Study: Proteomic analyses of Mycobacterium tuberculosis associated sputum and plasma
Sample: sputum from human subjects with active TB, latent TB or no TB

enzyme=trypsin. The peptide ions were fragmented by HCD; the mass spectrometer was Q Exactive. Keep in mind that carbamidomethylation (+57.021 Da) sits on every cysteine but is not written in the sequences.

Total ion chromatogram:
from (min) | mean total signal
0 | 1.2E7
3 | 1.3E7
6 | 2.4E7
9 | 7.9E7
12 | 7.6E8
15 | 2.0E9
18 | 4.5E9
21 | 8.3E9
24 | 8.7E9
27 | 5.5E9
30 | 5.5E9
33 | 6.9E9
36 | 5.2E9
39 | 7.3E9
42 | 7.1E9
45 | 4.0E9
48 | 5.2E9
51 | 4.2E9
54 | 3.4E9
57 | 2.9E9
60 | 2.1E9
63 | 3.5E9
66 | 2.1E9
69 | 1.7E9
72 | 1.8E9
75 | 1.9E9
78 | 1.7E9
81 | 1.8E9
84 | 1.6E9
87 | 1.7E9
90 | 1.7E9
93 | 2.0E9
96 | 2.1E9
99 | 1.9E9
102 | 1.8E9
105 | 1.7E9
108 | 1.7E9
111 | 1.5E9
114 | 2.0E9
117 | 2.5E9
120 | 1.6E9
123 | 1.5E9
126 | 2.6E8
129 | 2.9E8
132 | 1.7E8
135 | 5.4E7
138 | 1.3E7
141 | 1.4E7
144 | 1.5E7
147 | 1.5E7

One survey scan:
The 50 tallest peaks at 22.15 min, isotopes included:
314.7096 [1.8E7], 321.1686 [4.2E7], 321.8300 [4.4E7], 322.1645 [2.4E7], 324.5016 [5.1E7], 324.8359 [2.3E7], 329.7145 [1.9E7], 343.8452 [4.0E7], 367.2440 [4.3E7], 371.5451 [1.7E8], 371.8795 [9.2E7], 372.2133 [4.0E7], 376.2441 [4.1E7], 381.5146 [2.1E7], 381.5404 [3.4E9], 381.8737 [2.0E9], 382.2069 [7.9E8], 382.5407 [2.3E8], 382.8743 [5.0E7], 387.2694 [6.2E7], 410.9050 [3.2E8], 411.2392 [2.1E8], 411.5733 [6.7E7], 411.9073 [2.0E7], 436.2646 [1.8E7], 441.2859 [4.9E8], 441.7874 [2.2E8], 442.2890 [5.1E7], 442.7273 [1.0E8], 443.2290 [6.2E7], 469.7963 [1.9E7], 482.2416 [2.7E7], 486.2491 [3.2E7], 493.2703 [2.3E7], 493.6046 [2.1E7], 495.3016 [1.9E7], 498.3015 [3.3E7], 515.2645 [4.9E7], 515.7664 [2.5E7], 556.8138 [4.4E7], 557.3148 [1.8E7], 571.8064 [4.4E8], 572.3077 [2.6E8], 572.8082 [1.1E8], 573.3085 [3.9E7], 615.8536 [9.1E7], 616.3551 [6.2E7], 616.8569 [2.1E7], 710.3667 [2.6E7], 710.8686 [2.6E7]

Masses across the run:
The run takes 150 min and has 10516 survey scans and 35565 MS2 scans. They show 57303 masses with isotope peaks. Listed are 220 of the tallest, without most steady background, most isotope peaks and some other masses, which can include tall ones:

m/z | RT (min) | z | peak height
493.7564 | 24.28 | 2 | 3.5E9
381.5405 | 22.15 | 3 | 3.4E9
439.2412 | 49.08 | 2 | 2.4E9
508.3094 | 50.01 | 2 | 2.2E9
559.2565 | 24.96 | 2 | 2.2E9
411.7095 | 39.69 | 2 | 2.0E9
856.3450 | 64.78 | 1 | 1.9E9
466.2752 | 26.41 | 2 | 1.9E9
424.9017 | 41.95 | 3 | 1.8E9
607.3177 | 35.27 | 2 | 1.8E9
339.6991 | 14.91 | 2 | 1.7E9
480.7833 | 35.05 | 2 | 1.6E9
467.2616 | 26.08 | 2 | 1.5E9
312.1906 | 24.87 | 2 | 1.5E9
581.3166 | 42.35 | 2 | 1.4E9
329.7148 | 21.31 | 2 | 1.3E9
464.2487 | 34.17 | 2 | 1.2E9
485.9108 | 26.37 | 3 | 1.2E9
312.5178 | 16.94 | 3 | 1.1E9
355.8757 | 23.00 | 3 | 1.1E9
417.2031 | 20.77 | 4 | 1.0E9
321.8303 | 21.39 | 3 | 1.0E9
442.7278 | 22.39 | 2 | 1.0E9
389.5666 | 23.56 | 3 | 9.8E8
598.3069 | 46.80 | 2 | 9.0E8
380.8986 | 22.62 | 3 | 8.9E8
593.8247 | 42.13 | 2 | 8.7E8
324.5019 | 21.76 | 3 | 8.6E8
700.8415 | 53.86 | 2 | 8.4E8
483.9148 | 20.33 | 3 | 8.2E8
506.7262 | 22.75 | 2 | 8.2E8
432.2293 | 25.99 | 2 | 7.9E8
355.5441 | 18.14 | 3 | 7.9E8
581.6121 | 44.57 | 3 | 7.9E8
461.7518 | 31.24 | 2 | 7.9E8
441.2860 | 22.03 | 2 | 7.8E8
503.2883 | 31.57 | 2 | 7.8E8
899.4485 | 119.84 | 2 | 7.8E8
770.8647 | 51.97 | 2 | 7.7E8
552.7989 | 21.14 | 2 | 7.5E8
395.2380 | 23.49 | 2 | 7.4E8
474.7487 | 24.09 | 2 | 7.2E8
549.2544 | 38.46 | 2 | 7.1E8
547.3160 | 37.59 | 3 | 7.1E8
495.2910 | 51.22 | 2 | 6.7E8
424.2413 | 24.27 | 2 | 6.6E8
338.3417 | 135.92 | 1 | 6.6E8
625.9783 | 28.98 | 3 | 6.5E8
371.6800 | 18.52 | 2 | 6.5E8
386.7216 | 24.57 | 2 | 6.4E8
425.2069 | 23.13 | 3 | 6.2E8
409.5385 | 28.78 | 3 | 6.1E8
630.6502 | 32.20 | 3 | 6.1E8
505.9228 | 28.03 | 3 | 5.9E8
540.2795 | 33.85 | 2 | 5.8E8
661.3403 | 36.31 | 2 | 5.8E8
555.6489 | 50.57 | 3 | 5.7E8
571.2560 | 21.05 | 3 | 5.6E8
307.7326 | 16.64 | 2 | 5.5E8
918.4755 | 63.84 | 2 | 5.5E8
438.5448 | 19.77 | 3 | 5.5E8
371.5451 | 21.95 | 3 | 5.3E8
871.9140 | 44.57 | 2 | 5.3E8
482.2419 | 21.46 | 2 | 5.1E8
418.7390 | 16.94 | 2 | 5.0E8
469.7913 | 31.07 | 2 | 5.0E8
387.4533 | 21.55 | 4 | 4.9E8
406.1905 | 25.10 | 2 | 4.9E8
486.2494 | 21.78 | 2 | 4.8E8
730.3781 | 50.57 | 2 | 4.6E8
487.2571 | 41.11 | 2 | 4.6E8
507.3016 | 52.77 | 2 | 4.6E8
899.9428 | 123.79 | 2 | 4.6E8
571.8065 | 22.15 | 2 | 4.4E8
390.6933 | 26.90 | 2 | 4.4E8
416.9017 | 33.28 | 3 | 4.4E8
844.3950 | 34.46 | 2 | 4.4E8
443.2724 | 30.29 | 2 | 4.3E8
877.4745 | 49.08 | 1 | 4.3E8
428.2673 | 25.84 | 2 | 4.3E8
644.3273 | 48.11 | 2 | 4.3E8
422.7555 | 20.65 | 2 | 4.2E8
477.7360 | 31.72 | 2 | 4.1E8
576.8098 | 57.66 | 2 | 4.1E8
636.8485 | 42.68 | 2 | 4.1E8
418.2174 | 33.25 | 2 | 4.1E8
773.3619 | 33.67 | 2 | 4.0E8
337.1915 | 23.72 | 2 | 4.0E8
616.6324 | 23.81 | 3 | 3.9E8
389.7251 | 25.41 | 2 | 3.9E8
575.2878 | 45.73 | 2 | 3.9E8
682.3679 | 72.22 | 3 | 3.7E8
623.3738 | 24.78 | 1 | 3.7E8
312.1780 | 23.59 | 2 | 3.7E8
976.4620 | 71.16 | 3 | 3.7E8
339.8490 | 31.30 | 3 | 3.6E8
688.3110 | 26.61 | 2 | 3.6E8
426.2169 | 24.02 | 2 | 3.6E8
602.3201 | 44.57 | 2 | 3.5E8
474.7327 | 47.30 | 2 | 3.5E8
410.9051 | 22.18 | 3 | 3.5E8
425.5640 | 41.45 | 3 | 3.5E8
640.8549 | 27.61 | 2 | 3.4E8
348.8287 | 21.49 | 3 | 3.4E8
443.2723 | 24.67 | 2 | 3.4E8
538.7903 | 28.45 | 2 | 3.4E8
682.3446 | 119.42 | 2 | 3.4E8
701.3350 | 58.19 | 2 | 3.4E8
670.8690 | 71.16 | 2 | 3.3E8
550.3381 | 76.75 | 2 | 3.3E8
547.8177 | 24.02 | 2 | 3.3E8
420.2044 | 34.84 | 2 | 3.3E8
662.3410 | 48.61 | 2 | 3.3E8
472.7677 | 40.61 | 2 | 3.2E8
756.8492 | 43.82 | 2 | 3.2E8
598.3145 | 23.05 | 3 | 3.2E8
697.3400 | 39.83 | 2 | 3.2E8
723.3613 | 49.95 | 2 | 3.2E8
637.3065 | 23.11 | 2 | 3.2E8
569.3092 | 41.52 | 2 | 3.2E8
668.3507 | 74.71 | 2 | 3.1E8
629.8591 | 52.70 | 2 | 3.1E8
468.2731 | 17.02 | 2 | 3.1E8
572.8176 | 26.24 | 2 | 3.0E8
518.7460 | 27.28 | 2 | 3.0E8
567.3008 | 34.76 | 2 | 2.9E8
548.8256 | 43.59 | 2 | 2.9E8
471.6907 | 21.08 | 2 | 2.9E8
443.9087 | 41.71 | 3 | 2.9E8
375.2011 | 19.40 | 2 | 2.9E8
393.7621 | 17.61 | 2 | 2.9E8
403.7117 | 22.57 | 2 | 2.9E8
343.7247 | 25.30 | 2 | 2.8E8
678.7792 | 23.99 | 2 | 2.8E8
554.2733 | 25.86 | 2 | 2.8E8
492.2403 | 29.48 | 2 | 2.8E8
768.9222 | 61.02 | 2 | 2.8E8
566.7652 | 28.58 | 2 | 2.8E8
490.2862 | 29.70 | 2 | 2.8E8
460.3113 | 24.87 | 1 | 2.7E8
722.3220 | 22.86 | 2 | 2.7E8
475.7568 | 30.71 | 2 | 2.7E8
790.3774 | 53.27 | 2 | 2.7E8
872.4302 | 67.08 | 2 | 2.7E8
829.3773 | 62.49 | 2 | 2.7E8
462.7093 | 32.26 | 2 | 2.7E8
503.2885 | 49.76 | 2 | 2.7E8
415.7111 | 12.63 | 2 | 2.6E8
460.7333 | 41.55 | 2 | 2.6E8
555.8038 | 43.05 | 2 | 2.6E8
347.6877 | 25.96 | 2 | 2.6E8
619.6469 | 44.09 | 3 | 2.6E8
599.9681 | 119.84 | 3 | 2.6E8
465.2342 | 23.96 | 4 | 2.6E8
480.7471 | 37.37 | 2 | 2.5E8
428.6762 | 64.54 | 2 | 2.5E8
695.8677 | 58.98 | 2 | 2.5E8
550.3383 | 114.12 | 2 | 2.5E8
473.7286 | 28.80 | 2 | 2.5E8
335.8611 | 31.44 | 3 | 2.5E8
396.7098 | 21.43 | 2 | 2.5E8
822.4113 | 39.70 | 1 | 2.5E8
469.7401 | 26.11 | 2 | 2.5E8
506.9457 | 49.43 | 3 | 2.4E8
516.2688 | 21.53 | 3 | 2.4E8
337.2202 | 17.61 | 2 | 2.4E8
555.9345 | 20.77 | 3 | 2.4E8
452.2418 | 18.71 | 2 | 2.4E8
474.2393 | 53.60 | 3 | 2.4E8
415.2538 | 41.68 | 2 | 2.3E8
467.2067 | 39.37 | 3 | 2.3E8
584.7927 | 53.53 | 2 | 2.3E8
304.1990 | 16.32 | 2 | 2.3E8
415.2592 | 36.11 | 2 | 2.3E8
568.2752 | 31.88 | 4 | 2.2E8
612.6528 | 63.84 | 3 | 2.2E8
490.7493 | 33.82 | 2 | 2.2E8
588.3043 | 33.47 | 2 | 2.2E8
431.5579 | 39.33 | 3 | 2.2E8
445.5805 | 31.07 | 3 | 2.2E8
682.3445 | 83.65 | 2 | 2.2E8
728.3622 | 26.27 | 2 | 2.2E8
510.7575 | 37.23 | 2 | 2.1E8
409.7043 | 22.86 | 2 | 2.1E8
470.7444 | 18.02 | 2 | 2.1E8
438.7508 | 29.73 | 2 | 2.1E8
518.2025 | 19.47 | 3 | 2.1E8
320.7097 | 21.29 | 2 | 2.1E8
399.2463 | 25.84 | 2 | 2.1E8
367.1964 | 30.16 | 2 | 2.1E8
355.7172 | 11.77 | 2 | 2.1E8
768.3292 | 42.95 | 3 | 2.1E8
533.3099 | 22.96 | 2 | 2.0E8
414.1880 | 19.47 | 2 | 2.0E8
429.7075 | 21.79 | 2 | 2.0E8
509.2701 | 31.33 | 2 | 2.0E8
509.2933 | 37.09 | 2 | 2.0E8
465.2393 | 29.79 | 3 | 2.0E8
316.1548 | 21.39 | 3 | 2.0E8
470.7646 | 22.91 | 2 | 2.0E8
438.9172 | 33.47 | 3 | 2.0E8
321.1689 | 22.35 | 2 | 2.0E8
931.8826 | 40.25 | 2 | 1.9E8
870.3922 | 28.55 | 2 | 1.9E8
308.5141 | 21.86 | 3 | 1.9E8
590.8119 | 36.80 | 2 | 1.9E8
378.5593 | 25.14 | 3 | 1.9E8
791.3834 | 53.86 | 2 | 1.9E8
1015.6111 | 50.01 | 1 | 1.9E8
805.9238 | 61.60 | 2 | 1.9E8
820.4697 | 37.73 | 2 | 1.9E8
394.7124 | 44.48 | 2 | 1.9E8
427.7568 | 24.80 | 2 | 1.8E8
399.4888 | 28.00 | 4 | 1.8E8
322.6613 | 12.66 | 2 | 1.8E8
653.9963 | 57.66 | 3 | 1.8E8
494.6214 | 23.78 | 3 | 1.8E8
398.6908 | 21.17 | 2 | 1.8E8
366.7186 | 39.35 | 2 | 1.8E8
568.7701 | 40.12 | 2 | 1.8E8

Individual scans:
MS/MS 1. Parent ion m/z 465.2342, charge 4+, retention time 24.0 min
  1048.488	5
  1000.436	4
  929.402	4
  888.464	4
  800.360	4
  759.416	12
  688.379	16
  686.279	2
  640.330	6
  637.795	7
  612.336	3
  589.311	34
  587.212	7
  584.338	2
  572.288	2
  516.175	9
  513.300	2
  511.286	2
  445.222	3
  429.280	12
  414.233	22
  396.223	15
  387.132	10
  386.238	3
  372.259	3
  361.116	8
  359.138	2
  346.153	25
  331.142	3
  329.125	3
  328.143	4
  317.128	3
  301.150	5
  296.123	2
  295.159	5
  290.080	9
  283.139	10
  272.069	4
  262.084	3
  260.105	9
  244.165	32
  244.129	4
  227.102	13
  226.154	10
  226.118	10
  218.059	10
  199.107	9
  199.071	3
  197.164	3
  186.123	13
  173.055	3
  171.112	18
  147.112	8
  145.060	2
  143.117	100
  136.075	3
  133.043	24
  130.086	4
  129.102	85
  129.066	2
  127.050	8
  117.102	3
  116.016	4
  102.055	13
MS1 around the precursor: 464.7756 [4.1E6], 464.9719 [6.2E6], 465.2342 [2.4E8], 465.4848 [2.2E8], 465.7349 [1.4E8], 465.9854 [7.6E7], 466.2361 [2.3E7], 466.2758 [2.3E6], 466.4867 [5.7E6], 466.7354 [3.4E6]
Peak annotations: 102.055: immonium E; 129.102: y1-H2O; 130.086: y1-NH3; 133.043: immonium C(cam); 143.117: a2; 147.112: y1; 171.112: b2; 226.154: y2-H2O; 244.165: y2; 295.159: y5(2+); 301.150: int GDK; 317.128: int VCG; 331.142: int AVC; 346.153: int CGK; 361.116: int CEA; 372.259: y3; 387.132: int PEC; 414.233: int GDKL; 429.280: y4; 445.222: int VCGK; 516.175: int PECE; 572.288: y5-NH3; 584.338: b6; 587.212: int PECEA; 589.311: y5; 637.795: y11(2+); 686.279: int PECEAV; 688.379: y6; 759.416: y7; 888.464: y8; 1048.488: y9
First choice: AVGDKLPECEAVCGKPK
Conf.: very strong

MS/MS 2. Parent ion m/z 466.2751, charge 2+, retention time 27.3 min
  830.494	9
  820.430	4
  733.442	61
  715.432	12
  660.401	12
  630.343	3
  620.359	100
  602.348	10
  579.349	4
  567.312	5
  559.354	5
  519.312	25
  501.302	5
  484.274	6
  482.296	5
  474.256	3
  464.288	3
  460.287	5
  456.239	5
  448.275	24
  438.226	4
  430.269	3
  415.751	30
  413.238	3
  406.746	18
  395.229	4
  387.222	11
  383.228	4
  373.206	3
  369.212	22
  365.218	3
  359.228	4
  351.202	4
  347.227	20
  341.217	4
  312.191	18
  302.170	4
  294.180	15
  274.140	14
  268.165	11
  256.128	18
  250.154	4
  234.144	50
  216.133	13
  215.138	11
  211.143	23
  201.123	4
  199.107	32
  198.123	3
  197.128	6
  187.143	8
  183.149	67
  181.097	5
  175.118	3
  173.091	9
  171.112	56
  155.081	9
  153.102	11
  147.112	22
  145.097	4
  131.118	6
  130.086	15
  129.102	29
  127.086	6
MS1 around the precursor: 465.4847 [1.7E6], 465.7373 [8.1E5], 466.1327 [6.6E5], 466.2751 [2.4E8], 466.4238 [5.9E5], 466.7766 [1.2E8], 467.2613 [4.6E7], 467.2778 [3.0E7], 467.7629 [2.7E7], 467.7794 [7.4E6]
Peak annotations: 129.102: y1-H2O; 130.086: y1-NH3; 145.097: int TA-CO; 147.112: y1; 155.081: int TA-H2O; 171.112: a2; 173.091: int TA; 181.097: b2-H2O; 183.149: int PL-CO; 187.143: int LT-CO; 197.128: int LT-H2O; 199.107: b2; 201.123: int LS; 211.143: int PL; 215.138: int LT; 216.133: y2-H2O; 234.144: y2; 256.128: int TAT-H2O; 274.140: int TAT; 294.180: b3-H2O; 302.170: y6-NH3(2+); 312.191: b3; 347.227: y3; 373.206: int ATLS; 383.228: int PLTA; 387.222: int LTAT; 395.229: b4-H2O; 406.746: y8-H2O(2+); 413.238: b4; 415.751: y8(2+); 448.275: y4; 484.274: b5; 501.302: y5-H2O; 519.312: y5; 567.312: b6-H2O; 602.348: y6-H2O; 620.359: y6; 715.432: y7-H2O; 733.442: y7; 830.494: y8
First choice: TPLTATLSK
Conf.: very strong

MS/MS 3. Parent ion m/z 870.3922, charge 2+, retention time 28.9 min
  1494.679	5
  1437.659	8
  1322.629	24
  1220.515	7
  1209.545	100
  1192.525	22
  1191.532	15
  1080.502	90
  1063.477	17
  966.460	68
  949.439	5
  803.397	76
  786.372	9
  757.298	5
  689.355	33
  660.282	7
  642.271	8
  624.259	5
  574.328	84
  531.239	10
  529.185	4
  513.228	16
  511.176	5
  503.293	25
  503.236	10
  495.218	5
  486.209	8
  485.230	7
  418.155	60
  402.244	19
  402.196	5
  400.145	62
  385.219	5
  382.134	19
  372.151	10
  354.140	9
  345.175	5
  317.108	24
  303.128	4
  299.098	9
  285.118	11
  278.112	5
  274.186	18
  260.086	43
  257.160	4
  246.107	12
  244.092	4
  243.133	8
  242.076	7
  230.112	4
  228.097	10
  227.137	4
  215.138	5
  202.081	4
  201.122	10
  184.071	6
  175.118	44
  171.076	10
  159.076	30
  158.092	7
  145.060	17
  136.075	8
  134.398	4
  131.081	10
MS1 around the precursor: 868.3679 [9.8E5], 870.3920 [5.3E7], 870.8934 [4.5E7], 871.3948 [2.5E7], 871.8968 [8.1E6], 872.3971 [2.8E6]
Peak annotations: 131.081: a2; 136.075: immonium Y; 145.060: int GS; 158.092: y1-NH3; 159.076: b2; 175.118: y1; 184.071: int GSG-H2O; 202.081: int GSG; 215.138: int IE-CO; 228.097: b3-H2O; 230.112: int TQ; 242.076: int SGD-H2O; 243.133: int IE; 244.092: int EN; 246.107: b3; 257.160: y2-NH3; 260.086: int SGD; 274.186: y2; 278.112: int NY; 285.118: b4-H2O; 303.128: b4; 317.108: int GSGD; 385.219: y3-NH3; 400.145: b5-H2O; 402.244: y3; 418.155: b5; 503.293: y4; 513.228: b6-H2O; 531.239: b6; 574.328: y5; 642.271: b7-H2O; 660.282: b7; 689.355: y6; 757.298: b8-NH3; 786.372: y7-NH3; 803.397: y7; 949.439: y8-NH3; 966.460: y8; 1063.477: y9-NH3; 1080.502: y9; 1191.532: y10-H2O; 1192.525: y10-NH3; 1209.545: y10; 1322.629: y11; 1437.659: y12; 1494.679: y13
First choice: TGSGDIENYNDATQVR
Conf.: very strong

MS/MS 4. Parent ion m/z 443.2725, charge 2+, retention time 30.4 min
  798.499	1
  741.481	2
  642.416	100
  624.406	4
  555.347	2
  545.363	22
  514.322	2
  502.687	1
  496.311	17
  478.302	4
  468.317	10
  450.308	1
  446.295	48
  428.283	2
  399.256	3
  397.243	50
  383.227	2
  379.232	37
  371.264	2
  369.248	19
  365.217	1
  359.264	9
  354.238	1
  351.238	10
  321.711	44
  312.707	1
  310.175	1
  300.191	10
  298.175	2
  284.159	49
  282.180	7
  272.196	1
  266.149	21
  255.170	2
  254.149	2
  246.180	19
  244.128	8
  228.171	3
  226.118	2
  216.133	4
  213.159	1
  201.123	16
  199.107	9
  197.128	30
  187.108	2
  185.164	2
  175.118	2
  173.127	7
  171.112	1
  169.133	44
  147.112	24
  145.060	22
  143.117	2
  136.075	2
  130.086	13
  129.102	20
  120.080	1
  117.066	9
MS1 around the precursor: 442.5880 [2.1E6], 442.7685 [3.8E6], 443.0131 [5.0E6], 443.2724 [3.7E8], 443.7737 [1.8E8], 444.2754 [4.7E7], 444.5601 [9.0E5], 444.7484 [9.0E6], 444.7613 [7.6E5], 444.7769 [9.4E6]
Peak annotations: 117.066: a2; 129.102: y1-H2O; 130.086: y1-NH3; 145.060: b2; 147.112: y1; 169.133: int VP-CO; 173.127: int SL-CO; 185.164: int LV-CO; 187.108: int VS; 197.128: int VP; 201.123: int SL; 213.159: int LV; 216.133: a3; 226.118: b3-H2O; 228.171: y2-H2O; 244.128: b3; 246.180: y2; 254.149: int GVP; 266.149: int PVS-H2O; 282.180: int VSL-H2O; 284.159: int PVS; 300.191: int VSL; 312.707: y6-H2O(2+); 321.711: y6(2+); 359.264: y3; 383.227: int VPVS; 397.243: int PVSL; 399.256: int VSLV; 428.283: y4-H2O; 446.295: y4; 496.311: int PVSLV; 545.363: y5; 624.406: y6-H2O; 642.416: y6; 741.481: y7; 798.499: y8
First choice: SGVPVSLVK
Conf.: very strong

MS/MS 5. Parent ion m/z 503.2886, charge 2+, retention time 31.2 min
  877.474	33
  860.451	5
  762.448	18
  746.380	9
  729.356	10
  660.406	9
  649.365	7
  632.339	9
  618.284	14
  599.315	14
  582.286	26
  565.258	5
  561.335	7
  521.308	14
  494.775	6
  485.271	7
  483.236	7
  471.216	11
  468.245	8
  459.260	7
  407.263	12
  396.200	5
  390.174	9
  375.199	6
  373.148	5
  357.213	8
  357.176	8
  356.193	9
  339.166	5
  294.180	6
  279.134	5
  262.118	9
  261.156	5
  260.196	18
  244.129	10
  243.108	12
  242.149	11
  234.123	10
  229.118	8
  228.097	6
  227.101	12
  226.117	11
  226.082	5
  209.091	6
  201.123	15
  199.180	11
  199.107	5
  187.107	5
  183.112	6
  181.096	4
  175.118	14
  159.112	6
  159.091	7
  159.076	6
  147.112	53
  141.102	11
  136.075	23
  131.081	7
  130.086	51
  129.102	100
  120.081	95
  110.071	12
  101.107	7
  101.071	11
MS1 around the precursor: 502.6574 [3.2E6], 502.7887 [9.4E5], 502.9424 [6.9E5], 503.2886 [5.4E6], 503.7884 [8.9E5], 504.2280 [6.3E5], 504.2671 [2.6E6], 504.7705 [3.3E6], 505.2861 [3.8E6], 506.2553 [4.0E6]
Peak annotations: 101.071: immonium Q; 101.107: a1; 120.081: immonium F; 129.102: y1-H2O; 130.086: y1-NH3; 147.112: y1; 201.123: int DL-CO; 226.117: b2-H2O; 227.101: b2-NH3; 229.118: int DL; 234.123: int NF-CO; 242.149: int LQ; 243.108: int QN; 244.129: b2; 260.196: y2; 261.156: y4(2+); 262.118: int NF; 356.193: int LQN; 357.176: int DLQ; 357.213: b3; 375.199: int NFL; 390.174: int QNF; 407.263: y3; 468.245: b4-NH3; 471.216: int DLQN; 485.271: b4; 494.775: precursor-NH3(2+); 521.308: y4; 582.286: b5-NH3; 599.315: b5; 632.339: y5-NH3; 649.365: y5; 729.356: b6-NH3; 746.380: b6; 762.448: y6; 860.451: y7-NH3; 877.474: y7
First choice: KDLQNFLK
Conf.: very strong

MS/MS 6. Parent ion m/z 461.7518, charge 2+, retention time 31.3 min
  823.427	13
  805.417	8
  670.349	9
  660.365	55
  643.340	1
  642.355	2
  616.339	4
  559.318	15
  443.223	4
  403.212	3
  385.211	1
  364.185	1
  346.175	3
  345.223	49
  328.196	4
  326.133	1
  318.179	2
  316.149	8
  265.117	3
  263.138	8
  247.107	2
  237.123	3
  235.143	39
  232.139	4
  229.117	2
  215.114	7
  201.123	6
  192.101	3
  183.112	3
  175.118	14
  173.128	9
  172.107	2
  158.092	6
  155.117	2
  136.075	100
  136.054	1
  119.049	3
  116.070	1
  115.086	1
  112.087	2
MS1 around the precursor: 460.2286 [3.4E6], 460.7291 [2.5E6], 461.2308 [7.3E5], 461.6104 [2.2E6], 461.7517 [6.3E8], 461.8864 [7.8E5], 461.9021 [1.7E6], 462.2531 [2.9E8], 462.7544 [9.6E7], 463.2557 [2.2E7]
Peak annotations: 112.087: immonium R-NH3; 136.075: immonium Y; 158.092: y1-NH3; 173.128: int TV-CO; 175.118: y1; 183.112: int TV-H2O; 201.123: int TV; 215.114: y2-NH3; 229.117: int DL; 232.139: y2; 235.143: a2; 237.123: int YT-CO; 247.107: int YT-H2O; 263.138: b2; 265.117: int YT; 316.149: int TVD; 328.196: y3-NH3; 345.223: y3; 346.175: b3-H2O; 364.185: b3; 403.212: y7-H2O(2+); 443.223: y4-NH3; 559.318: y5; 642.355: y6-H2O; 643.340: y6-NH3; 660.365: y6; 805.417: y7-H2O; 823.427: y7
First choice: VYTVDLGR
Conf.: very strong

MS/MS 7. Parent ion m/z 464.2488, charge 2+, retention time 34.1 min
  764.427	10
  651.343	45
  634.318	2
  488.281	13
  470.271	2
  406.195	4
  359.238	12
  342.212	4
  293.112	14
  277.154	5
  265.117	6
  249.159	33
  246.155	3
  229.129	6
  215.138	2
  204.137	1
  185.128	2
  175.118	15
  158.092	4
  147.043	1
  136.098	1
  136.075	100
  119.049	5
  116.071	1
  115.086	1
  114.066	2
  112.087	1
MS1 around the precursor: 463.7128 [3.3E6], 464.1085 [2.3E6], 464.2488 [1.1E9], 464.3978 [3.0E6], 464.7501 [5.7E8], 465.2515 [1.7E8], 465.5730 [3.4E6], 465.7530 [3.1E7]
Peak annotations: 112.087: immonium R-NH3; 136.075: immonium Y; 158.092: y1-NH3; 175.118: y1; 185.128: int IA; 229.129: y2-NH3; 246.155: y2; 249.159: a2; 265.117: int YE-CO; 277.154: b2; 293.112: int YE; 342.212: y3-NH3; 359.238: y3; 406.195: int LYE; 470.271: y4-H2O; 488.281: y4; 634.318: y5-NH3; 651.343: y5; 764.427: y6
First choice: YLYEIAR
Conf.: very strong

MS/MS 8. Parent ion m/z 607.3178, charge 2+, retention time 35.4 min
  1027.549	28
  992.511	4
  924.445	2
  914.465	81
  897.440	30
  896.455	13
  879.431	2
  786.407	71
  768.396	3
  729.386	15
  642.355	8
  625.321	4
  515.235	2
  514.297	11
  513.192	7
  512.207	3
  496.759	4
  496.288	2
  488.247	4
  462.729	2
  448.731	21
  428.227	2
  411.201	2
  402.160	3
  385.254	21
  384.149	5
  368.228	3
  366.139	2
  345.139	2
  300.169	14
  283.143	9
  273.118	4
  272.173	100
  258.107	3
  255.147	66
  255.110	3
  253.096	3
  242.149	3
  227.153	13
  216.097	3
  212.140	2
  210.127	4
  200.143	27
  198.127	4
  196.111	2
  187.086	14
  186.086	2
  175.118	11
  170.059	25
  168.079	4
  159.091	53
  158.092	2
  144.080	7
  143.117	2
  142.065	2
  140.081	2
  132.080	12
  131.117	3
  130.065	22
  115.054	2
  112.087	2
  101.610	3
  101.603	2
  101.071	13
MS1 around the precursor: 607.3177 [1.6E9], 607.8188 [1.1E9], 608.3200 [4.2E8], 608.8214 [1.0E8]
Peak annotations: 101.071: immonium Q; 112.087: immonium R-NH3; 158.092: y1-NH3; 159.091: immonium W; 175.118: y1; 186.086: int QG; 216.097: int SQ; 242.149: int LQ; 255.110: int QGS-H2O; 255.147: y2-NH3; 258.107: int QE; 272.173: y2; 273.118: int QGS; 300.169: b2; 345.139: int SQE; 368.228: y3-NH3; 385.254: y3; 402.160: int GSQE; 411.201: b3-NH3; 428.227: b3; 448.731: y8-H2O(2+); 496.288: y4-H2O; 514.297: y4; 642.355: y5; 729.386: y6; 768.396: y7-H2O; 786.407: y7; 896.455: y8-H2O; 897.440: y8-NH3; 914.465: y8; 924.445: b8-H2O; 1027.549: y9
First choice: WLQGSQELPR
Conf.: very strong

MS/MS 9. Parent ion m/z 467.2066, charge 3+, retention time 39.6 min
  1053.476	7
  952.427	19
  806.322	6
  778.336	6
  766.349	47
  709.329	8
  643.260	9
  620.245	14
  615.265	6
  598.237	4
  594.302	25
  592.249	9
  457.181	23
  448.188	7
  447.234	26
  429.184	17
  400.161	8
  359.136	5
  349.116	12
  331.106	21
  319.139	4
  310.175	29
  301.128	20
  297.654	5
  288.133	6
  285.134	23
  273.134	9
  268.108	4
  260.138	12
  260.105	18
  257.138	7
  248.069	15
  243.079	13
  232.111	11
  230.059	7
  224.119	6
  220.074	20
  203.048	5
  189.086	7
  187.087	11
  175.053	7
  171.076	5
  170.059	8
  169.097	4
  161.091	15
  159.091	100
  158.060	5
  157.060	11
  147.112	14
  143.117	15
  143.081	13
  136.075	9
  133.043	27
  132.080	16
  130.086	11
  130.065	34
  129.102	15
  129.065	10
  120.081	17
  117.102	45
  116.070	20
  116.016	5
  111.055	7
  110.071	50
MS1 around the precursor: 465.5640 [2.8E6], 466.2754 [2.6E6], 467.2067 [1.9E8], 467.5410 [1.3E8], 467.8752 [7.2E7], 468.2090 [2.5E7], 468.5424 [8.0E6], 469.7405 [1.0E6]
Peak annotations: 110.071: immonium H; 120.081: immonium F; 129.102: y1-H2O; 130.086: y1-NH3; 133.043: immonium C(cam); 136.075: immonium Y; 147.112: y1; 159.091: immonium W; 161.091: int ST-CO; 171.076: int ST-H2O; 189.086: int ST; 220.074: int CS-CO; 224.119: y3(2+); 230.059: int CS-H2O; 232.111: a2; 248.069: int CS; 257.138: int FH-CO; 260.105: b2; 260.138: int TW-CO; 273.134: int HY-CO; 285.134: int FH; 288.133: int TW; 297.654: y4(2+); 301.128: int HY; 310.175: y2; 319.139: a3; 331.106: int CST-H2O; 349.116: int CST; 359.136: int WGD; 400.161: int DFH; 447.234: y3; 448.188: b4; 457.181: int GDFH; 594.302: y4; 709.329: y5; 766.349: y6; 952.427: y7; 1053.476: y8
First choice: VCSTWGDFHYK
Conf.: very strong

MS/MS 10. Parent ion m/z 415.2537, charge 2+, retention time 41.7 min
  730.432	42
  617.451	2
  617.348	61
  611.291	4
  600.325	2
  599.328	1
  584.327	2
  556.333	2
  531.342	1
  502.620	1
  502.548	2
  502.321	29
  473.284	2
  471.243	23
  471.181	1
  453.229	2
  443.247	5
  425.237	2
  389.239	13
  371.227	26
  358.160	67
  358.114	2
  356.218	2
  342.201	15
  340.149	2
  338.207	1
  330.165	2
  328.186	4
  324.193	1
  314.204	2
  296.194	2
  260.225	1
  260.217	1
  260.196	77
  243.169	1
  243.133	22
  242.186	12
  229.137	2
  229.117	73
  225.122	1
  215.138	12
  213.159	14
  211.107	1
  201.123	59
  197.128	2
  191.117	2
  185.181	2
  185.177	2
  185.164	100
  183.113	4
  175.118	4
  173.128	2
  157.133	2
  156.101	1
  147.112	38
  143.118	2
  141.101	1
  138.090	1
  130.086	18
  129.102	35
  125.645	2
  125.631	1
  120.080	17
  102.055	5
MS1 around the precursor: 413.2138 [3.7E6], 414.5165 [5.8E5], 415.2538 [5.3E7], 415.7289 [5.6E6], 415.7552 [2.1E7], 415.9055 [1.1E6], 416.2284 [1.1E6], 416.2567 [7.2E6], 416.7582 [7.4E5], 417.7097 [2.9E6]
Peak annotations: 102.055: immonium E; 129.102: y1-H2O; 130.086: y1-NH3; 147.112: y1; 185.164: a2; 201.123: int LD-CO; 213.159: b2; 215.138: int LE-CO; 225.122: int LE-H2O; 229.117: int LD; 242.186: y2-H2O; 243.133: int LE; 243.169: y2-NH3; 260.196: y2; 328.186: b3; 338.207: int LEL-H2O; 340.149: int DLE-H2O; 342.201: int LDL; 356.218: int LEL; 358.160: int DLE; 371.227: y3-H2O; 389.239: y3; 471.243: int LDLE; 502.321: y4; 600.325: y5-NH3; 617.348: y5; 730.432: y6
First choice: VLDLELK
Conf.: very strong

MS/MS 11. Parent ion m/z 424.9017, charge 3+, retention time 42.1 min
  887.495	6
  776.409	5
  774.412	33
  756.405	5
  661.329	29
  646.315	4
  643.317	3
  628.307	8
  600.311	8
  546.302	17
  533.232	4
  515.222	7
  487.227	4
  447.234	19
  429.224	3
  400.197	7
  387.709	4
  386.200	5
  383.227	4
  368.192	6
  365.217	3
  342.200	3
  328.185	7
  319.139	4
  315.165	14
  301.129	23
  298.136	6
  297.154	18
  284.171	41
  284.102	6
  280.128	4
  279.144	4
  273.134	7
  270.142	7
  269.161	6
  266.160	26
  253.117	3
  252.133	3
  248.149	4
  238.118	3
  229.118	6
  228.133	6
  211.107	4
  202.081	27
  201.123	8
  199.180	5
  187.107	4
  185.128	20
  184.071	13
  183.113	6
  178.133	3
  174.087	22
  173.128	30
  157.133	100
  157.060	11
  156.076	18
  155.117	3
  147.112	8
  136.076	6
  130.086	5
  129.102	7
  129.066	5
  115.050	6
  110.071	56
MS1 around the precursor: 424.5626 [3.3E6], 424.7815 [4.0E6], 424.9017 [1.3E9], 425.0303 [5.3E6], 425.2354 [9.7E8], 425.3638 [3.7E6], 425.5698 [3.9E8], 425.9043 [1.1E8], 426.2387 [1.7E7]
Peak annotations: 110.071: immonium H; 129.102: y1-H2O; 130.086: y1-NH3; 136.076: immonium Y; 147.112: y1; 157.133: a2; 173.128: int SI-CO; 174.087: int NS-CO; 183.113: int SI-H2O; 184.071: int NS-H2O; 185.128: b2; 201.123: int SI; 202.081: int NS; 228.133: int LN; 229.118: int ID; 266.160: y2-H2O; 273.134: int YH-CO; 284.171: y2; 297.154: int LNS-H2O; 301.129: int YH; 315.165: int LNS; 328.185: int IDV; 342.200: int IID; 368.192: b4-H2O; 386.200: b4; 387.709: y6(2+); 400.197: int VYH; 429.224: y3-H2O; 447.234: y3; 515.222: int DVYH; 546.302: y4; 643.317: y5-H2O; 661.329: y5; 756.405: y6-H2O; 774.412: y6; 887.495: y7
First choice: ALNSIIDVYHK
Conf.: very strong

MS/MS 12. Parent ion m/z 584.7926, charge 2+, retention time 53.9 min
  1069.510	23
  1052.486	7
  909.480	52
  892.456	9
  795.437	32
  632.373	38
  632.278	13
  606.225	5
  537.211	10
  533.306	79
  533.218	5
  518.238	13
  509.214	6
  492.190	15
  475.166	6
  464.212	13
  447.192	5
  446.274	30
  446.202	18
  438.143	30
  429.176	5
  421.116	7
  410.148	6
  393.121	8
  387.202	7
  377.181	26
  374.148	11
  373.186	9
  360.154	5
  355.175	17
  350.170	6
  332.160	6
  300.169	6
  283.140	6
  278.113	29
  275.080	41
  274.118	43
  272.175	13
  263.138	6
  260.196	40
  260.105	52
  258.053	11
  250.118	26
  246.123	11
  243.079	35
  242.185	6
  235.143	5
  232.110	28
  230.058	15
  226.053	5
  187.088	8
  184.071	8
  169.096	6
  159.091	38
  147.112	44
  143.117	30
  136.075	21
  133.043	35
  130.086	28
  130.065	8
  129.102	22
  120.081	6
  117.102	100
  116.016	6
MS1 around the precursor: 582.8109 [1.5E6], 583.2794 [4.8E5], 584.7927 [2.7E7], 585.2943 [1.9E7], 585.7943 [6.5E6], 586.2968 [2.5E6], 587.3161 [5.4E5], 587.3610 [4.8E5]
Peak annotations: 129.102: y1-H2O; 130.086: y1-NH3; 133.043: immonium C(cam); 136.075: immonium Y; 147.112: y1; 159.091: immonium W; 232.110: a2; 235.143: int YV-CO; 242.185: y2-H2O; 246.123: int SW-CO; 250.118: int NY-CO; 260.105: b2; 260.196: y2; 263.138: int YV; 272.175: int WI-CO; 274.118: int SW; 275.080: int CN; 278.113: int NY; 300.169: int WI; 332.160: int YVS-H2O; 350.170: int YVS; 355.175: int VSW-H2O; 373.186: int VSW; 374.148: b3; 377.181: int NYV; 387.202: int SWI; 438.143: int CNY; 446.274: y3; 464.212: int NYVS; 509.214: a4; 533.306: y4; 537.211: b4; 632.373: y5; 795.437: y6; 892.456: y7-NH3; 909.480: y7; 1052.486: y8-NH3; 1069.510: y8
First choice: VCNYVSWIK
Conf.: very strong

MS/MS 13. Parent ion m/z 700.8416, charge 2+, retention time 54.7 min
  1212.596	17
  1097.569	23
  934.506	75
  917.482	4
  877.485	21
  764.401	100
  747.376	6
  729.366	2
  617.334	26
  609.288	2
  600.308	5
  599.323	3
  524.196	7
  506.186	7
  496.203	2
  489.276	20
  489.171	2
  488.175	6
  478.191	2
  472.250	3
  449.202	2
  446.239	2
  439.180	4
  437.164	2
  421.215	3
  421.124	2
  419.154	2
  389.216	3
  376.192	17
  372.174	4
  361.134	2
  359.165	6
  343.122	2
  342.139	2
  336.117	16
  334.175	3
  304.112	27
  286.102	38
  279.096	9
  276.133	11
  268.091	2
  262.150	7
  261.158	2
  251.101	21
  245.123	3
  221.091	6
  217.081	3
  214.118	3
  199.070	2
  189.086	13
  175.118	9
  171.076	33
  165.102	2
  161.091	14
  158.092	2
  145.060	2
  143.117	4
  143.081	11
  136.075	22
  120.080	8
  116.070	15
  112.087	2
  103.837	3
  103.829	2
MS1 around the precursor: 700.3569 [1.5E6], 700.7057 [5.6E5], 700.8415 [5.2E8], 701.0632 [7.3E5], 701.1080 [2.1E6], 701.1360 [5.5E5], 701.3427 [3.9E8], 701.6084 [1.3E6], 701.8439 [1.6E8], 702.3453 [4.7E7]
Peak annotations: 112.087: immonium R-NH3; 120.080: immonium F; 136.075: immonium Y; 158.092: y1-NH3; 161.091: a2; 171.076: b2-H2O; 175.118: y1; 189.086: b2; 199.070: int TD-H2O; 217.081: int TD; 221.091: int YG; 245.123: y2-NH3; 251.101: int DY-CO; 261.158: int IF; 262.150: y2; 276.133: int FQ; 279.096: int DY; 286.102: b3-H2O; 304.112: b3; 334.175: int YGI; 336.117: int DYG; 359.165: y3-NH3; 376.192: y3; 389.216: int IFQ; 437.164: int TDYG; 446.239: int GIFQ; 449.202: int DYGI; 472.250: y4-NH3; 489.276: y4; 496.203: a5; 506.186: b5-H2O; 524.196: b5; 599.323: y5-H2O; 600.308: y5-NH3; 617.334: y5; 747.376: y6-NH3; 764.401: y6; 877.485: y7; 917.482: y8-NH3; 934.506: y8; 1097.569: y9; 1212.596: y10
First choice: STDYGIFQINSR
Conf.: very strong

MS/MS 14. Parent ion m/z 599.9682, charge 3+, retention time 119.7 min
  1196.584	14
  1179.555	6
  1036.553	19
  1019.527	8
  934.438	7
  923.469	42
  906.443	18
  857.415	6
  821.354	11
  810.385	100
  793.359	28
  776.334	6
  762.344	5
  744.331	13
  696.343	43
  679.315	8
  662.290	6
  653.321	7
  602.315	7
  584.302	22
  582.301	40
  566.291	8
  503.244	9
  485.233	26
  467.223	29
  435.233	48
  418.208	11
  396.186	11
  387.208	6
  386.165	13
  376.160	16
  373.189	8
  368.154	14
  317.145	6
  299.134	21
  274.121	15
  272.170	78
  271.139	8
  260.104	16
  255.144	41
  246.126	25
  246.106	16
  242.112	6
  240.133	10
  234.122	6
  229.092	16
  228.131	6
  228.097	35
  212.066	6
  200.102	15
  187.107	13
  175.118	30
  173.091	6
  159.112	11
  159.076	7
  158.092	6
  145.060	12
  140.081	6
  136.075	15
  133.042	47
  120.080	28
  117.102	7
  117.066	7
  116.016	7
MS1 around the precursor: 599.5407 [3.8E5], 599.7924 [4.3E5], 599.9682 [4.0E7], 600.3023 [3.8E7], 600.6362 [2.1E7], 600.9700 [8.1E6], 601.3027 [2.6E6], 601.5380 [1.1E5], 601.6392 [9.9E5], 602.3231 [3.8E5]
Peak annotations: 117.066: a2; 120.080: immonium F; 133.042: immonium C(cam); 136.075: immonium Y; 145.060: b2; 158.092: y1-NH3; 159.076: int GT; 159.112: int SV-CO; 173.091: int TA; 175.118: y1; 187.107: int SV; 228.097: b3-H2O; 228.131: int LN; 229.092: int NN; 246.106: b3; 246.126: int CL-CO; 255.144: y2-NH3; 260.104: int VC; 272.170: y2; 274.121: int CL; 299.134: b4-H2O; 317.145: b4; 373.189: int VCL; 376.160: int NNF; 386.165: b5-H2O; 418.208: y3-NH3; 435.233: y3; 485.233: b6-H2O; 503.244: b6; 582.301: y4; 584.302: b7-H2O; 602.315: b7; 679.315: y5-NH3; 696.343: y5; 744.331: b8-H2O; 762.344: b8; 793.359: y6-NH3; 810.385: y6; 857.415: b9-H2O; 906.443: y7-NH3; 923.469: y7; 1019.527: y8-NH3; 1036.553: y8; 1179.555: y9-NH3; 1196.584: y9
First choice: SGTASVVCLLNNFYPR
Conf.: very strong

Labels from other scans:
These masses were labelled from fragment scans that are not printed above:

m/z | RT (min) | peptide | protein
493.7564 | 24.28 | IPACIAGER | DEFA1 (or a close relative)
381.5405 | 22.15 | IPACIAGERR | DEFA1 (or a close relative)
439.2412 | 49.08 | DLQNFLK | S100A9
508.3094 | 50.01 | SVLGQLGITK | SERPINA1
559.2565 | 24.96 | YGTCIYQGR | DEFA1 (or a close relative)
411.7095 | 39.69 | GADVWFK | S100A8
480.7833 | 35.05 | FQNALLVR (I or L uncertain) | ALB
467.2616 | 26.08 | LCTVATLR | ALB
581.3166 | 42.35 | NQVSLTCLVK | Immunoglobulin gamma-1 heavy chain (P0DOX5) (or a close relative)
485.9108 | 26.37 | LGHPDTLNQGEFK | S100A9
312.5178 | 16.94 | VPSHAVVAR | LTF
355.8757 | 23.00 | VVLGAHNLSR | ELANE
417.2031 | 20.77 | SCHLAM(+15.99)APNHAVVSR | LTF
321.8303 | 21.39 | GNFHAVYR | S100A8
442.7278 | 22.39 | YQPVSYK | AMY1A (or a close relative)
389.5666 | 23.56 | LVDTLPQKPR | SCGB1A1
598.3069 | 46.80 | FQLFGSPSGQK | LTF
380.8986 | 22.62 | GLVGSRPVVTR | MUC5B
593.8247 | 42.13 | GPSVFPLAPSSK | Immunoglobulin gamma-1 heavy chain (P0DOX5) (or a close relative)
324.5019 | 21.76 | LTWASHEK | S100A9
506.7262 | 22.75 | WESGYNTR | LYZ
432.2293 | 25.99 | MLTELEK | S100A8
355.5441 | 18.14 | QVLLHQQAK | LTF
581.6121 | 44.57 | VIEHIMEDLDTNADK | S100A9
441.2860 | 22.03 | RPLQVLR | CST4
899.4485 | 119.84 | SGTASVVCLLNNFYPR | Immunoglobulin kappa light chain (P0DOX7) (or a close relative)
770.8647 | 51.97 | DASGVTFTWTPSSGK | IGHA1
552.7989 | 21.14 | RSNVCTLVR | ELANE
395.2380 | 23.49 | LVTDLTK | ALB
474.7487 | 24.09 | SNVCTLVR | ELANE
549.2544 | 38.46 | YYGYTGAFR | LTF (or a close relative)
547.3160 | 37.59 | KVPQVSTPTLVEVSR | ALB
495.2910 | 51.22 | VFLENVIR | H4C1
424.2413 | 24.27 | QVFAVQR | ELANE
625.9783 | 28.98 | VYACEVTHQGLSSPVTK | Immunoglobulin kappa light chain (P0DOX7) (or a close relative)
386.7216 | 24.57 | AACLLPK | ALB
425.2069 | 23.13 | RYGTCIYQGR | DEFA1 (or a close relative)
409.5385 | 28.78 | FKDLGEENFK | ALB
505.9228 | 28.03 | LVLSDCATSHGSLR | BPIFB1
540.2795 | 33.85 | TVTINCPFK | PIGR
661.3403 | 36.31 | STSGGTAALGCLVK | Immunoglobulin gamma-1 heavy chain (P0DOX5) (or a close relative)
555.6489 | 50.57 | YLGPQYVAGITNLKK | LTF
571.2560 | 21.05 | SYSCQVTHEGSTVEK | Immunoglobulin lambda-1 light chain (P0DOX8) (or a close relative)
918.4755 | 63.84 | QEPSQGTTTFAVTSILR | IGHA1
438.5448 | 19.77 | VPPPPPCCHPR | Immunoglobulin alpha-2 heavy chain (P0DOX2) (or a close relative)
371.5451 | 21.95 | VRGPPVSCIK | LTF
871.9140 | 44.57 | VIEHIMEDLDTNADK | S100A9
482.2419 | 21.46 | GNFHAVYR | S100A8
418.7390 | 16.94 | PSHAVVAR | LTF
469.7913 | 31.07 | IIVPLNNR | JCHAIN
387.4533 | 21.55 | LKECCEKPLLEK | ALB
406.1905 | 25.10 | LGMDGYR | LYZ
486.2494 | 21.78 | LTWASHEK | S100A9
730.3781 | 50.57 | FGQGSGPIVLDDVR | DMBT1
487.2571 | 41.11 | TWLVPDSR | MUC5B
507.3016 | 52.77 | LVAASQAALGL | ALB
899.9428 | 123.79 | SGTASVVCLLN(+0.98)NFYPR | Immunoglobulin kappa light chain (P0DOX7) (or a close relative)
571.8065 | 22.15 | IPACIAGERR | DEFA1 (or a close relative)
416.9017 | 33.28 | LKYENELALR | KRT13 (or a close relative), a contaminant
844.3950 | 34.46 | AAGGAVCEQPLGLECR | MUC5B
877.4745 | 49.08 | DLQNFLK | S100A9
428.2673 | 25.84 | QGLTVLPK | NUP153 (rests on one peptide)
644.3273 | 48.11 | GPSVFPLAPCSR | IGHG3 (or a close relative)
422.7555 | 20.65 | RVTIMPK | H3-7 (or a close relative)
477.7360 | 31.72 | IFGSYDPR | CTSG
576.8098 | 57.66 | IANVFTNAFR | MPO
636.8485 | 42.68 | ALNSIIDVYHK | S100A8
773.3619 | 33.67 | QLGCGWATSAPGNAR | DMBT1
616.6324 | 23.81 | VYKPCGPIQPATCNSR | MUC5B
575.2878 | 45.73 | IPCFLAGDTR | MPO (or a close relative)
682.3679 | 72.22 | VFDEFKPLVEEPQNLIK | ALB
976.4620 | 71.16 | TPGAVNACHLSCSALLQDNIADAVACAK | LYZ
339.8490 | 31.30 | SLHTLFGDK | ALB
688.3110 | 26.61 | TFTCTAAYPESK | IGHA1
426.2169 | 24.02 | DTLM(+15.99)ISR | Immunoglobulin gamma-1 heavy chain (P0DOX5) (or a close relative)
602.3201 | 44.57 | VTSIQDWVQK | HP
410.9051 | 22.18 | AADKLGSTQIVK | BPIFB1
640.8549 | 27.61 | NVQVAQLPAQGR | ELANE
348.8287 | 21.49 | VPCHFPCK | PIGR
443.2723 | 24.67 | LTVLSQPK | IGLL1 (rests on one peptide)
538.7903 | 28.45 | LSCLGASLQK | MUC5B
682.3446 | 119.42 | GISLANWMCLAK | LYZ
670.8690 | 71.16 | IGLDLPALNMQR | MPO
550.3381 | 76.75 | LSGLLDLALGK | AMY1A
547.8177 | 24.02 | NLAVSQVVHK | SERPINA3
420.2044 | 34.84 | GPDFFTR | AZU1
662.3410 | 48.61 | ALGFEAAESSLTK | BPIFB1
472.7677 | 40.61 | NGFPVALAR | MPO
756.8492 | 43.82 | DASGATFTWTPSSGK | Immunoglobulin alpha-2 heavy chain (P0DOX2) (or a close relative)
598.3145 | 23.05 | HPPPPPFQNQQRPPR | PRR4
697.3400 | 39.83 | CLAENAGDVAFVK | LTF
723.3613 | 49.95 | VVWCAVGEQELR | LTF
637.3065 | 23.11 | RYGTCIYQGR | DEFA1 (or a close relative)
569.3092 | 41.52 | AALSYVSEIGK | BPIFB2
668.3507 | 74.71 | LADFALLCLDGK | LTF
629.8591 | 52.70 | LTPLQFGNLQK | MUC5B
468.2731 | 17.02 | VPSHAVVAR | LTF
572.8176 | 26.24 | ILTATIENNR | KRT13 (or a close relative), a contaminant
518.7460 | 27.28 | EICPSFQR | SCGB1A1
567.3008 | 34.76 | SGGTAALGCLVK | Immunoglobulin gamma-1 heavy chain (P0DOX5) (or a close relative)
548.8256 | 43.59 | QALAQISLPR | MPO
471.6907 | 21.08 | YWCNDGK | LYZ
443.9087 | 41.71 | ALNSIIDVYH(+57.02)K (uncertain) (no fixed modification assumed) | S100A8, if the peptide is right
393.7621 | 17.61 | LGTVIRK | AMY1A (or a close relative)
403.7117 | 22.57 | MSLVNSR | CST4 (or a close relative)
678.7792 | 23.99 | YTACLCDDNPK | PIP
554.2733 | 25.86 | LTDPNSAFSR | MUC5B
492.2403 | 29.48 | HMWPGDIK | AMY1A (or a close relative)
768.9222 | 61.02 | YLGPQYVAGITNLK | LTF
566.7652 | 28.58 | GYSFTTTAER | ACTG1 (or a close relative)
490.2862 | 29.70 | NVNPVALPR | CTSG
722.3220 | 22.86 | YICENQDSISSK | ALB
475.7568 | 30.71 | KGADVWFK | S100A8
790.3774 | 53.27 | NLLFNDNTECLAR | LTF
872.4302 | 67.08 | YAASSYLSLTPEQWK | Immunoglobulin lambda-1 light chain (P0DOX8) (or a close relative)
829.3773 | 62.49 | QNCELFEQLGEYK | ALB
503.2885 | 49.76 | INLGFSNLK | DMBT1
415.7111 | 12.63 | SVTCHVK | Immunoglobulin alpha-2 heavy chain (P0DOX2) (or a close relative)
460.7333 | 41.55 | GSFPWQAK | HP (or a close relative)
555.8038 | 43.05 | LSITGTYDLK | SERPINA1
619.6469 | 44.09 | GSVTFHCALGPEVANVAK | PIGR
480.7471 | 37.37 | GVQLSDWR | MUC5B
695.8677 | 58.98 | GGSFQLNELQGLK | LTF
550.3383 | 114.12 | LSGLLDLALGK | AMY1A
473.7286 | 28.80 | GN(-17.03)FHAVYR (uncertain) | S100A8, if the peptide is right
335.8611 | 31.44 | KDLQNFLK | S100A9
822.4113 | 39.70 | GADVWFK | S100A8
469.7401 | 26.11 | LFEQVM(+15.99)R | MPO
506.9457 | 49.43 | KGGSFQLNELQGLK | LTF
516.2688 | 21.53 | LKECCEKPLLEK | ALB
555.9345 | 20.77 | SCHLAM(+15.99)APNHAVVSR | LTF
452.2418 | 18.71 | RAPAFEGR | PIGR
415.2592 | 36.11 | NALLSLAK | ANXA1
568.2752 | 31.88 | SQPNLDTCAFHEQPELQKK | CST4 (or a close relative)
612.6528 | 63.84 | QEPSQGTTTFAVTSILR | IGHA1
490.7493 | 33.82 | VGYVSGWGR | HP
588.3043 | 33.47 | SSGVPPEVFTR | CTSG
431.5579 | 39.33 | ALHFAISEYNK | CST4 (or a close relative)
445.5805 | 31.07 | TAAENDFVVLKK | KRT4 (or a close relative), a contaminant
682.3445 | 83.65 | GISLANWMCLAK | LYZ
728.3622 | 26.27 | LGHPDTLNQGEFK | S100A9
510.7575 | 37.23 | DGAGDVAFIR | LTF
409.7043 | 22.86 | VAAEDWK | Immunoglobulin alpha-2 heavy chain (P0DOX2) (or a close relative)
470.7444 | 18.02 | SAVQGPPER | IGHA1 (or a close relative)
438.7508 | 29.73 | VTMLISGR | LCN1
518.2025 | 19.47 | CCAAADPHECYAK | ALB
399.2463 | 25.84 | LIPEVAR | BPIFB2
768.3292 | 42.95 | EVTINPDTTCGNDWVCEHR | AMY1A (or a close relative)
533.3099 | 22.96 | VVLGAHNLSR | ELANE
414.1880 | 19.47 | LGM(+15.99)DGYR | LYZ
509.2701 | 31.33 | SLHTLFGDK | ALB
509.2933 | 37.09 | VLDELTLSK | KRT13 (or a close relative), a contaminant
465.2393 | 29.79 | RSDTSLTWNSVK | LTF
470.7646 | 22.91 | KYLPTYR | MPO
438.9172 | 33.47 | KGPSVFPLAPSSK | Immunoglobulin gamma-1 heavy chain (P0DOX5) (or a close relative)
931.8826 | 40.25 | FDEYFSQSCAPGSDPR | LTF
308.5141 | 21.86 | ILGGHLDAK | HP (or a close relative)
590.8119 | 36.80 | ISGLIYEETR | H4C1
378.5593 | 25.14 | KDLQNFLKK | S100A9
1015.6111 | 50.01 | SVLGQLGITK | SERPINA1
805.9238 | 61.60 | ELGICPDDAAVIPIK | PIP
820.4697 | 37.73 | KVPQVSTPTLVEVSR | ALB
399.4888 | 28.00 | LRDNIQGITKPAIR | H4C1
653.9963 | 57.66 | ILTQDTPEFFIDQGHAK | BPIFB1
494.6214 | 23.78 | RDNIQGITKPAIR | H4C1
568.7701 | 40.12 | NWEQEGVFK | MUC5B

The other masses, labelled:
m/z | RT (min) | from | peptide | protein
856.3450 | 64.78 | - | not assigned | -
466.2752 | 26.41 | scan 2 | TPLTATLSK | IGHA1
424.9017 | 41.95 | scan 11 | ALNSIIDVYHK | S100A8
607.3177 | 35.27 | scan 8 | WLQGSQELPR | Immunoglobulin alpha-2 heavy chain (P0DOX2) (or a close relative)
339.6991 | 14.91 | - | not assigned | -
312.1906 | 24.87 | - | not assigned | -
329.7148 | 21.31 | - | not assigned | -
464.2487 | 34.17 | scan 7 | YLYEIAR | ALB
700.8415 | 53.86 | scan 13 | STDYGIFQINSR | LYZ
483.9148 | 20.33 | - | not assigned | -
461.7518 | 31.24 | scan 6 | VYTVDLGR | PIGR
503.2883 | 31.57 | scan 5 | KDLQNFLK | S100A9
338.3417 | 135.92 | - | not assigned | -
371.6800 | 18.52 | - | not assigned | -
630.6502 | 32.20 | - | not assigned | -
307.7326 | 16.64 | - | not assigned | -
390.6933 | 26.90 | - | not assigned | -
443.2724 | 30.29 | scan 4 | SGVPVSLVK | BPIFB1
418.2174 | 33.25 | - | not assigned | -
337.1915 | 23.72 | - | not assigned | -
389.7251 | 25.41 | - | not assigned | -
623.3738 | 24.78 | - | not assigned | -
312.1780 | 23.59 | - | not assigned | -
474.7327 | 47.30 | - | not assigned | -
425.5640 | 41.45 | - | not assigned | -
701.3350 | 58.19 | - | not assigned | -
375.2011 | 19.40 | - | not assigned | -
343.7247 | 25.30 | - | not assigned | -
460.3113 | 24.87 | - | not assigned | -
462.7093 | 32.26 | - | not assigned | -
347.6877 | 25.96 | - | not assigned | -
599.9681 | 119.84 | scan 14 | SGTASVVCLLNNFYPR | Immunoglobulin kappa light chain (P0DOX7) (or a close relative)
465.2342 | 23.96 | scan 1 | AVGDKLPECEAVCGKPK | HP (or a close relative)
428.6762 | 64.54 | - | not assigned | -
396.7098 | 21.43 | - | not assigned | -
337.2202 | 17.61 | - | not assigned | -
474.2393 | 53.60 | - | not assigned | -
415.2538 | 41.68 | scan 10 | VLDLELK | ANXA1
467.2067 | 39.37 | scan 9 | VCSTWGDFHYK | MUC5B
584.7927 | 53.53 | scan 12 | VCNYVSWIK | PRSS1 of Bos taurus, a contaminant
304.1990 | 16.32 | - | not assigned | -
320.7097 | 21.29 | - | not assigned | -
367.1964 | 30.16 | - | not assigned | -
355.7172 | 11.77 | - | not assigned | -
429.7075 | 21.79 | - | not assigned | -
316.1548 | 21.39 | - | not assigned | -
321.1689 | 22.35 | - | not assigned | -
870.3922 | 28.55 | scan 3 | TGSGDIENYNDATQVR | AMY1A (or a close relative)
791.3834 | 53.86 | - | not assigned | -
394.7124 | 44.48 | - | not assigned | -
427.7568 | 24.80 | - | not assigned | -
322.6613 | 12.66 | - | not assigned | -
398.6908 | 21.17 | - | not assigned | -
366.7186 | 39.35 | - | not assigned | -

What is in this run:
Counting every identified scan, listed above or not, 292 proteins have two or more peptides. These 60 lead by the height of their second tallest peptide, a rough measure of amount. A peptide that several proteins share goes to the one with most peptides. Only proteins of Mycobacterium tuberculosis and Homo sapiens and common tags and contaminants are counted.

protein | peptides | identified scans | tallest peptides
Neutrophil defensin 1 (DEFA1, P59665) | 6 | 245 | 3.5E9 3.4E9 2.2E9
Protein S100-A8 (S100A8, P05109) | 16 | 784 | 2.0E9 1.8E9 1.2E9
Immunoglobulin alpha-2 heavy chain (P0DOX2) | 29 | 388 | 1.8E9 1.6E9 5.5E8
Albumin (ALB, P02768) | 62 | 966 | 1.6E9 1.5E9 1.2E9
Protein S100-A9 (S100A9, P06702) | 16 | 510 | 2.4E9 1.2E9 8.6E8
Lactotransferrin (LTF, P02788) | 88 | 1844 | 1.1E9 1.0E9 9.0E8
Immunoglobulin gamma-1 heavy chain (P0DOX5) | 37 | 510 | 1.4E9 8.7E8 5.8E8
Uteroglobin (SCGB1A1, P11684) | 9 | 59 | 9.8E8 8.6E8 3.0E8
Lysozyme C (LYZ, P61626) | 28 | 562 | 2.6E9 8.4E8 8.2E8
Immunoglobulin heavy constant alpha 1 (IGHA1, P01876) | 15 | 586 | 1.9E9 7.7E8 5.5E8
Mucin-5B (MUC5B, Q9HC84) | 102 | 1015 | 8.9E8 7.6E8 5.0E8
Neutrophil elastase (ELANE, P08246) | 19 | 100 | 1.1E9 7.5E8 7.2E8
Immunoglobulin kappa light chain (P0DOX7) | 22 | 647 | 7.8E8 6.5E8 6.8E7
Polymeric immunoglobulin receptor (PIGR, P01833) | 31 | 331 | 7.9E8 5.8E8 3.4E8
Alpha-amylase 1A (AMY1A, P0DUB6) | 44 | 820 | 1.0E9 4.7E8 2.9E8
BPI fold-containing family B member 1 (BPIFB1, Q8TDL5) | 42 | 726 | 5.9E8 4.3E8 3.5E8
Scavenger receptor cysteine-rich domain-containing protein DMBT1 (DMBT1, Q9UGM3) | 15 | 233 | 4.6E8 4.0E8 2.7E8
Myeloperoxidase (MPO, P05164) | 45 | 704 | 4.1E8 3.9E8 3.3E8
Histone H4 (H4C1, P62805) | 12 | 284 | 6.7E8 3.6E8 1.9E8
Keratin, type I cytoskeletal 13 (KRT13, P13646), a common contaminant | 31 | 260 | 4.4E8 3.0E8 2.0E8
Cystatin-S (CST4, P01036) | 11 | 416 | 7.8E8 2.9E8 2.2E8
Prolactin-inducible protein (PIP, P12273) | 13 | 244 | 3.5E8 2.8E8 1.9E8
Cathepsin G (CTSG, P08311) | 20 | 228 | 4.1E8 2.8E8 2.2E8
Immunoglobulin lambda-1 light chain (P0DOX8) | 14 | 260 | 5.6E8 2.7E8 1.4E8
Alpha-1-antitrypsin (SERPINA1, P01009) | 29 | 281 | 2.2E9 2.6E8 1.4E8
Haptoglobin (HP, P00738) | 26 | 222 | 3.5E8 2.6E8 2.6E8
Histone H3-7 (H3-7, Q5TEC6) | 4 | 17 | 4.2E8 2.5E8 3.7E7
Annexin A1 (ANXA1, P04083) | 25 | 149 | 2.3E8 2.3E8 1.1E8
Keratin, type II cytoskeletal 4 (KRT4, P19013), a common contaminant | 38 | 166 | 2.3E8 2.2E8 1.5E8
BPI fold-containing family B member 2 (BPIFB2, Q8N4F0) | 21 | 127 | 3.2E8 2.1E8 9.7E7
Lipocalin-1 (LCN1, P31025) | 10 | 112 | 3.9E8 2.1E8 5.6E7
Immunoglobulin J chain (JCHAIN, P01591) | 8 | 139 | 5.0E8 1.8E8 8.9E7
Keratin, type II cytoskeletal 6A (KRT6A, P02538), a common contaminant | 34 | 148 | 2.4E8 1.6E8 1.2E8
Serine protease 1 (PRSS1, P00760, Bos taurus), a common contaminant | 13 | 126 | 2.3E8 1.3E8 6.2E7
Azurocidin (AZU1, P20160) | 12 | 113 | 3.3E8 1.3E8 1.1E8
Alpha-1-antichymotrypsin (SERPINA3, P01011) | 12 | 64 | 3.3E8 1.2E8 9.1E7
Protein S100-A12 (S100A12, P80511) | 5 | 14 | 1.2E8 1.2E8 4.2E7
Serotransferrin (TF, P02787) | 45 | 186 | 1.2E8 1.1E8 9.7E7
Actin, cytoplasmic 2 (ACTG1, P63261) (or a close relative) | 17 | 112 | 2.8E8 1.0E8 7.1E7
Leukocyte elastase inhibitor (SERPINB1, P30740) | 17 | 100 | 1.7E8 1.0E8 4.8E7
Zinc-alpha-2-glycoprotein (AZGP1, P25311) | 20 | 159 | 1.2E8 9.0E7 8.2E7
Protein LEG1 homolog (LEG1, Q6P5S2) | 18 | 61 | 1.2E8 8.8E7 6.5E7
Antileukoproteinase (SLPI, P03973) | 12 | 40 | 1.1E8 8.5E7 7.6E7
Immunoglobulin heavy constant mu (IGHM, P01871) | 15 | 47 | 9.0E7 8.3E7 6.5E7
Plastin-2 (LCP1, P13796) | 23 | 104 | 1.2E8 8.1E7 2.7E7
IgGFc-binding protein (FCGBP, Q9Y6R7) | 30 | 92 | 1.1E8 8.1E7 7.5E7
Neutrophil gelatinase-associated lipocalin (LCN2, P80188) | 10 | 236 | 1.3E8 7.9E7 5.7E7
BPI fold-containing family A member 1 (BPIFA1, Q9NP55) | 9 | 210 | 1.6E8 7.7E7 7.0E7
Myeloblastin (PRTN3, P24158) | 9 | 116 | 1.3E8 7.5E7 4.1E7
Proline-rich protein 4 (PRR4, Q16378) | 7 | 69 | 3.2E8 7.4E7 4.5E7
Immunoglobulin heavy constant gamma 3 (IGHG3, P01860) | 9 | 63 | 4.3E8 6.2E7 3.8E7
Transketolase (TKT, P29401) | 21 | 60 | 6.1E7 6.0E7 3.4E7
Immunoglobulin lambda constant 2 (IGLC2, P0DOY2) (or a close relative) | 3 | 116 | 6.9E7 5.7E7 5.7E6
Annexin A3 (ANXA3, P12429) | 21 | 65 | 5.7E7 5.6E7 5.1E7
Keratin, type I cytoskeletal 14 (KRT14, P02533), a common contaminant | 13 | 18 | 6.5E7 5.5E7 5.3E7
Histone H2B type 1-D (H2BC5, P58876) (or a close relative) | 5 | 39 | 2.3E8 5.3E7 3.4E7
Pancreatic adenocarcinoma up-regulated factor (ZG16B, Q96DA0) | 7 | 62 | 5.7E7 5.1E7 3.0E7
Keratin, type II cytoskeletal 5 (KRT5, P13647), a common contaminant | 19 | 41 | 6.6E7 4.7E7 4.3E7
Complement C3 (C3, P01024) | 39 | 104 | 6.0E7 4.5E7 4.1E7
Cystatin-B (CSTB, P04080) | 5 | 26 | 8.8E7 4.5E7 9.2E6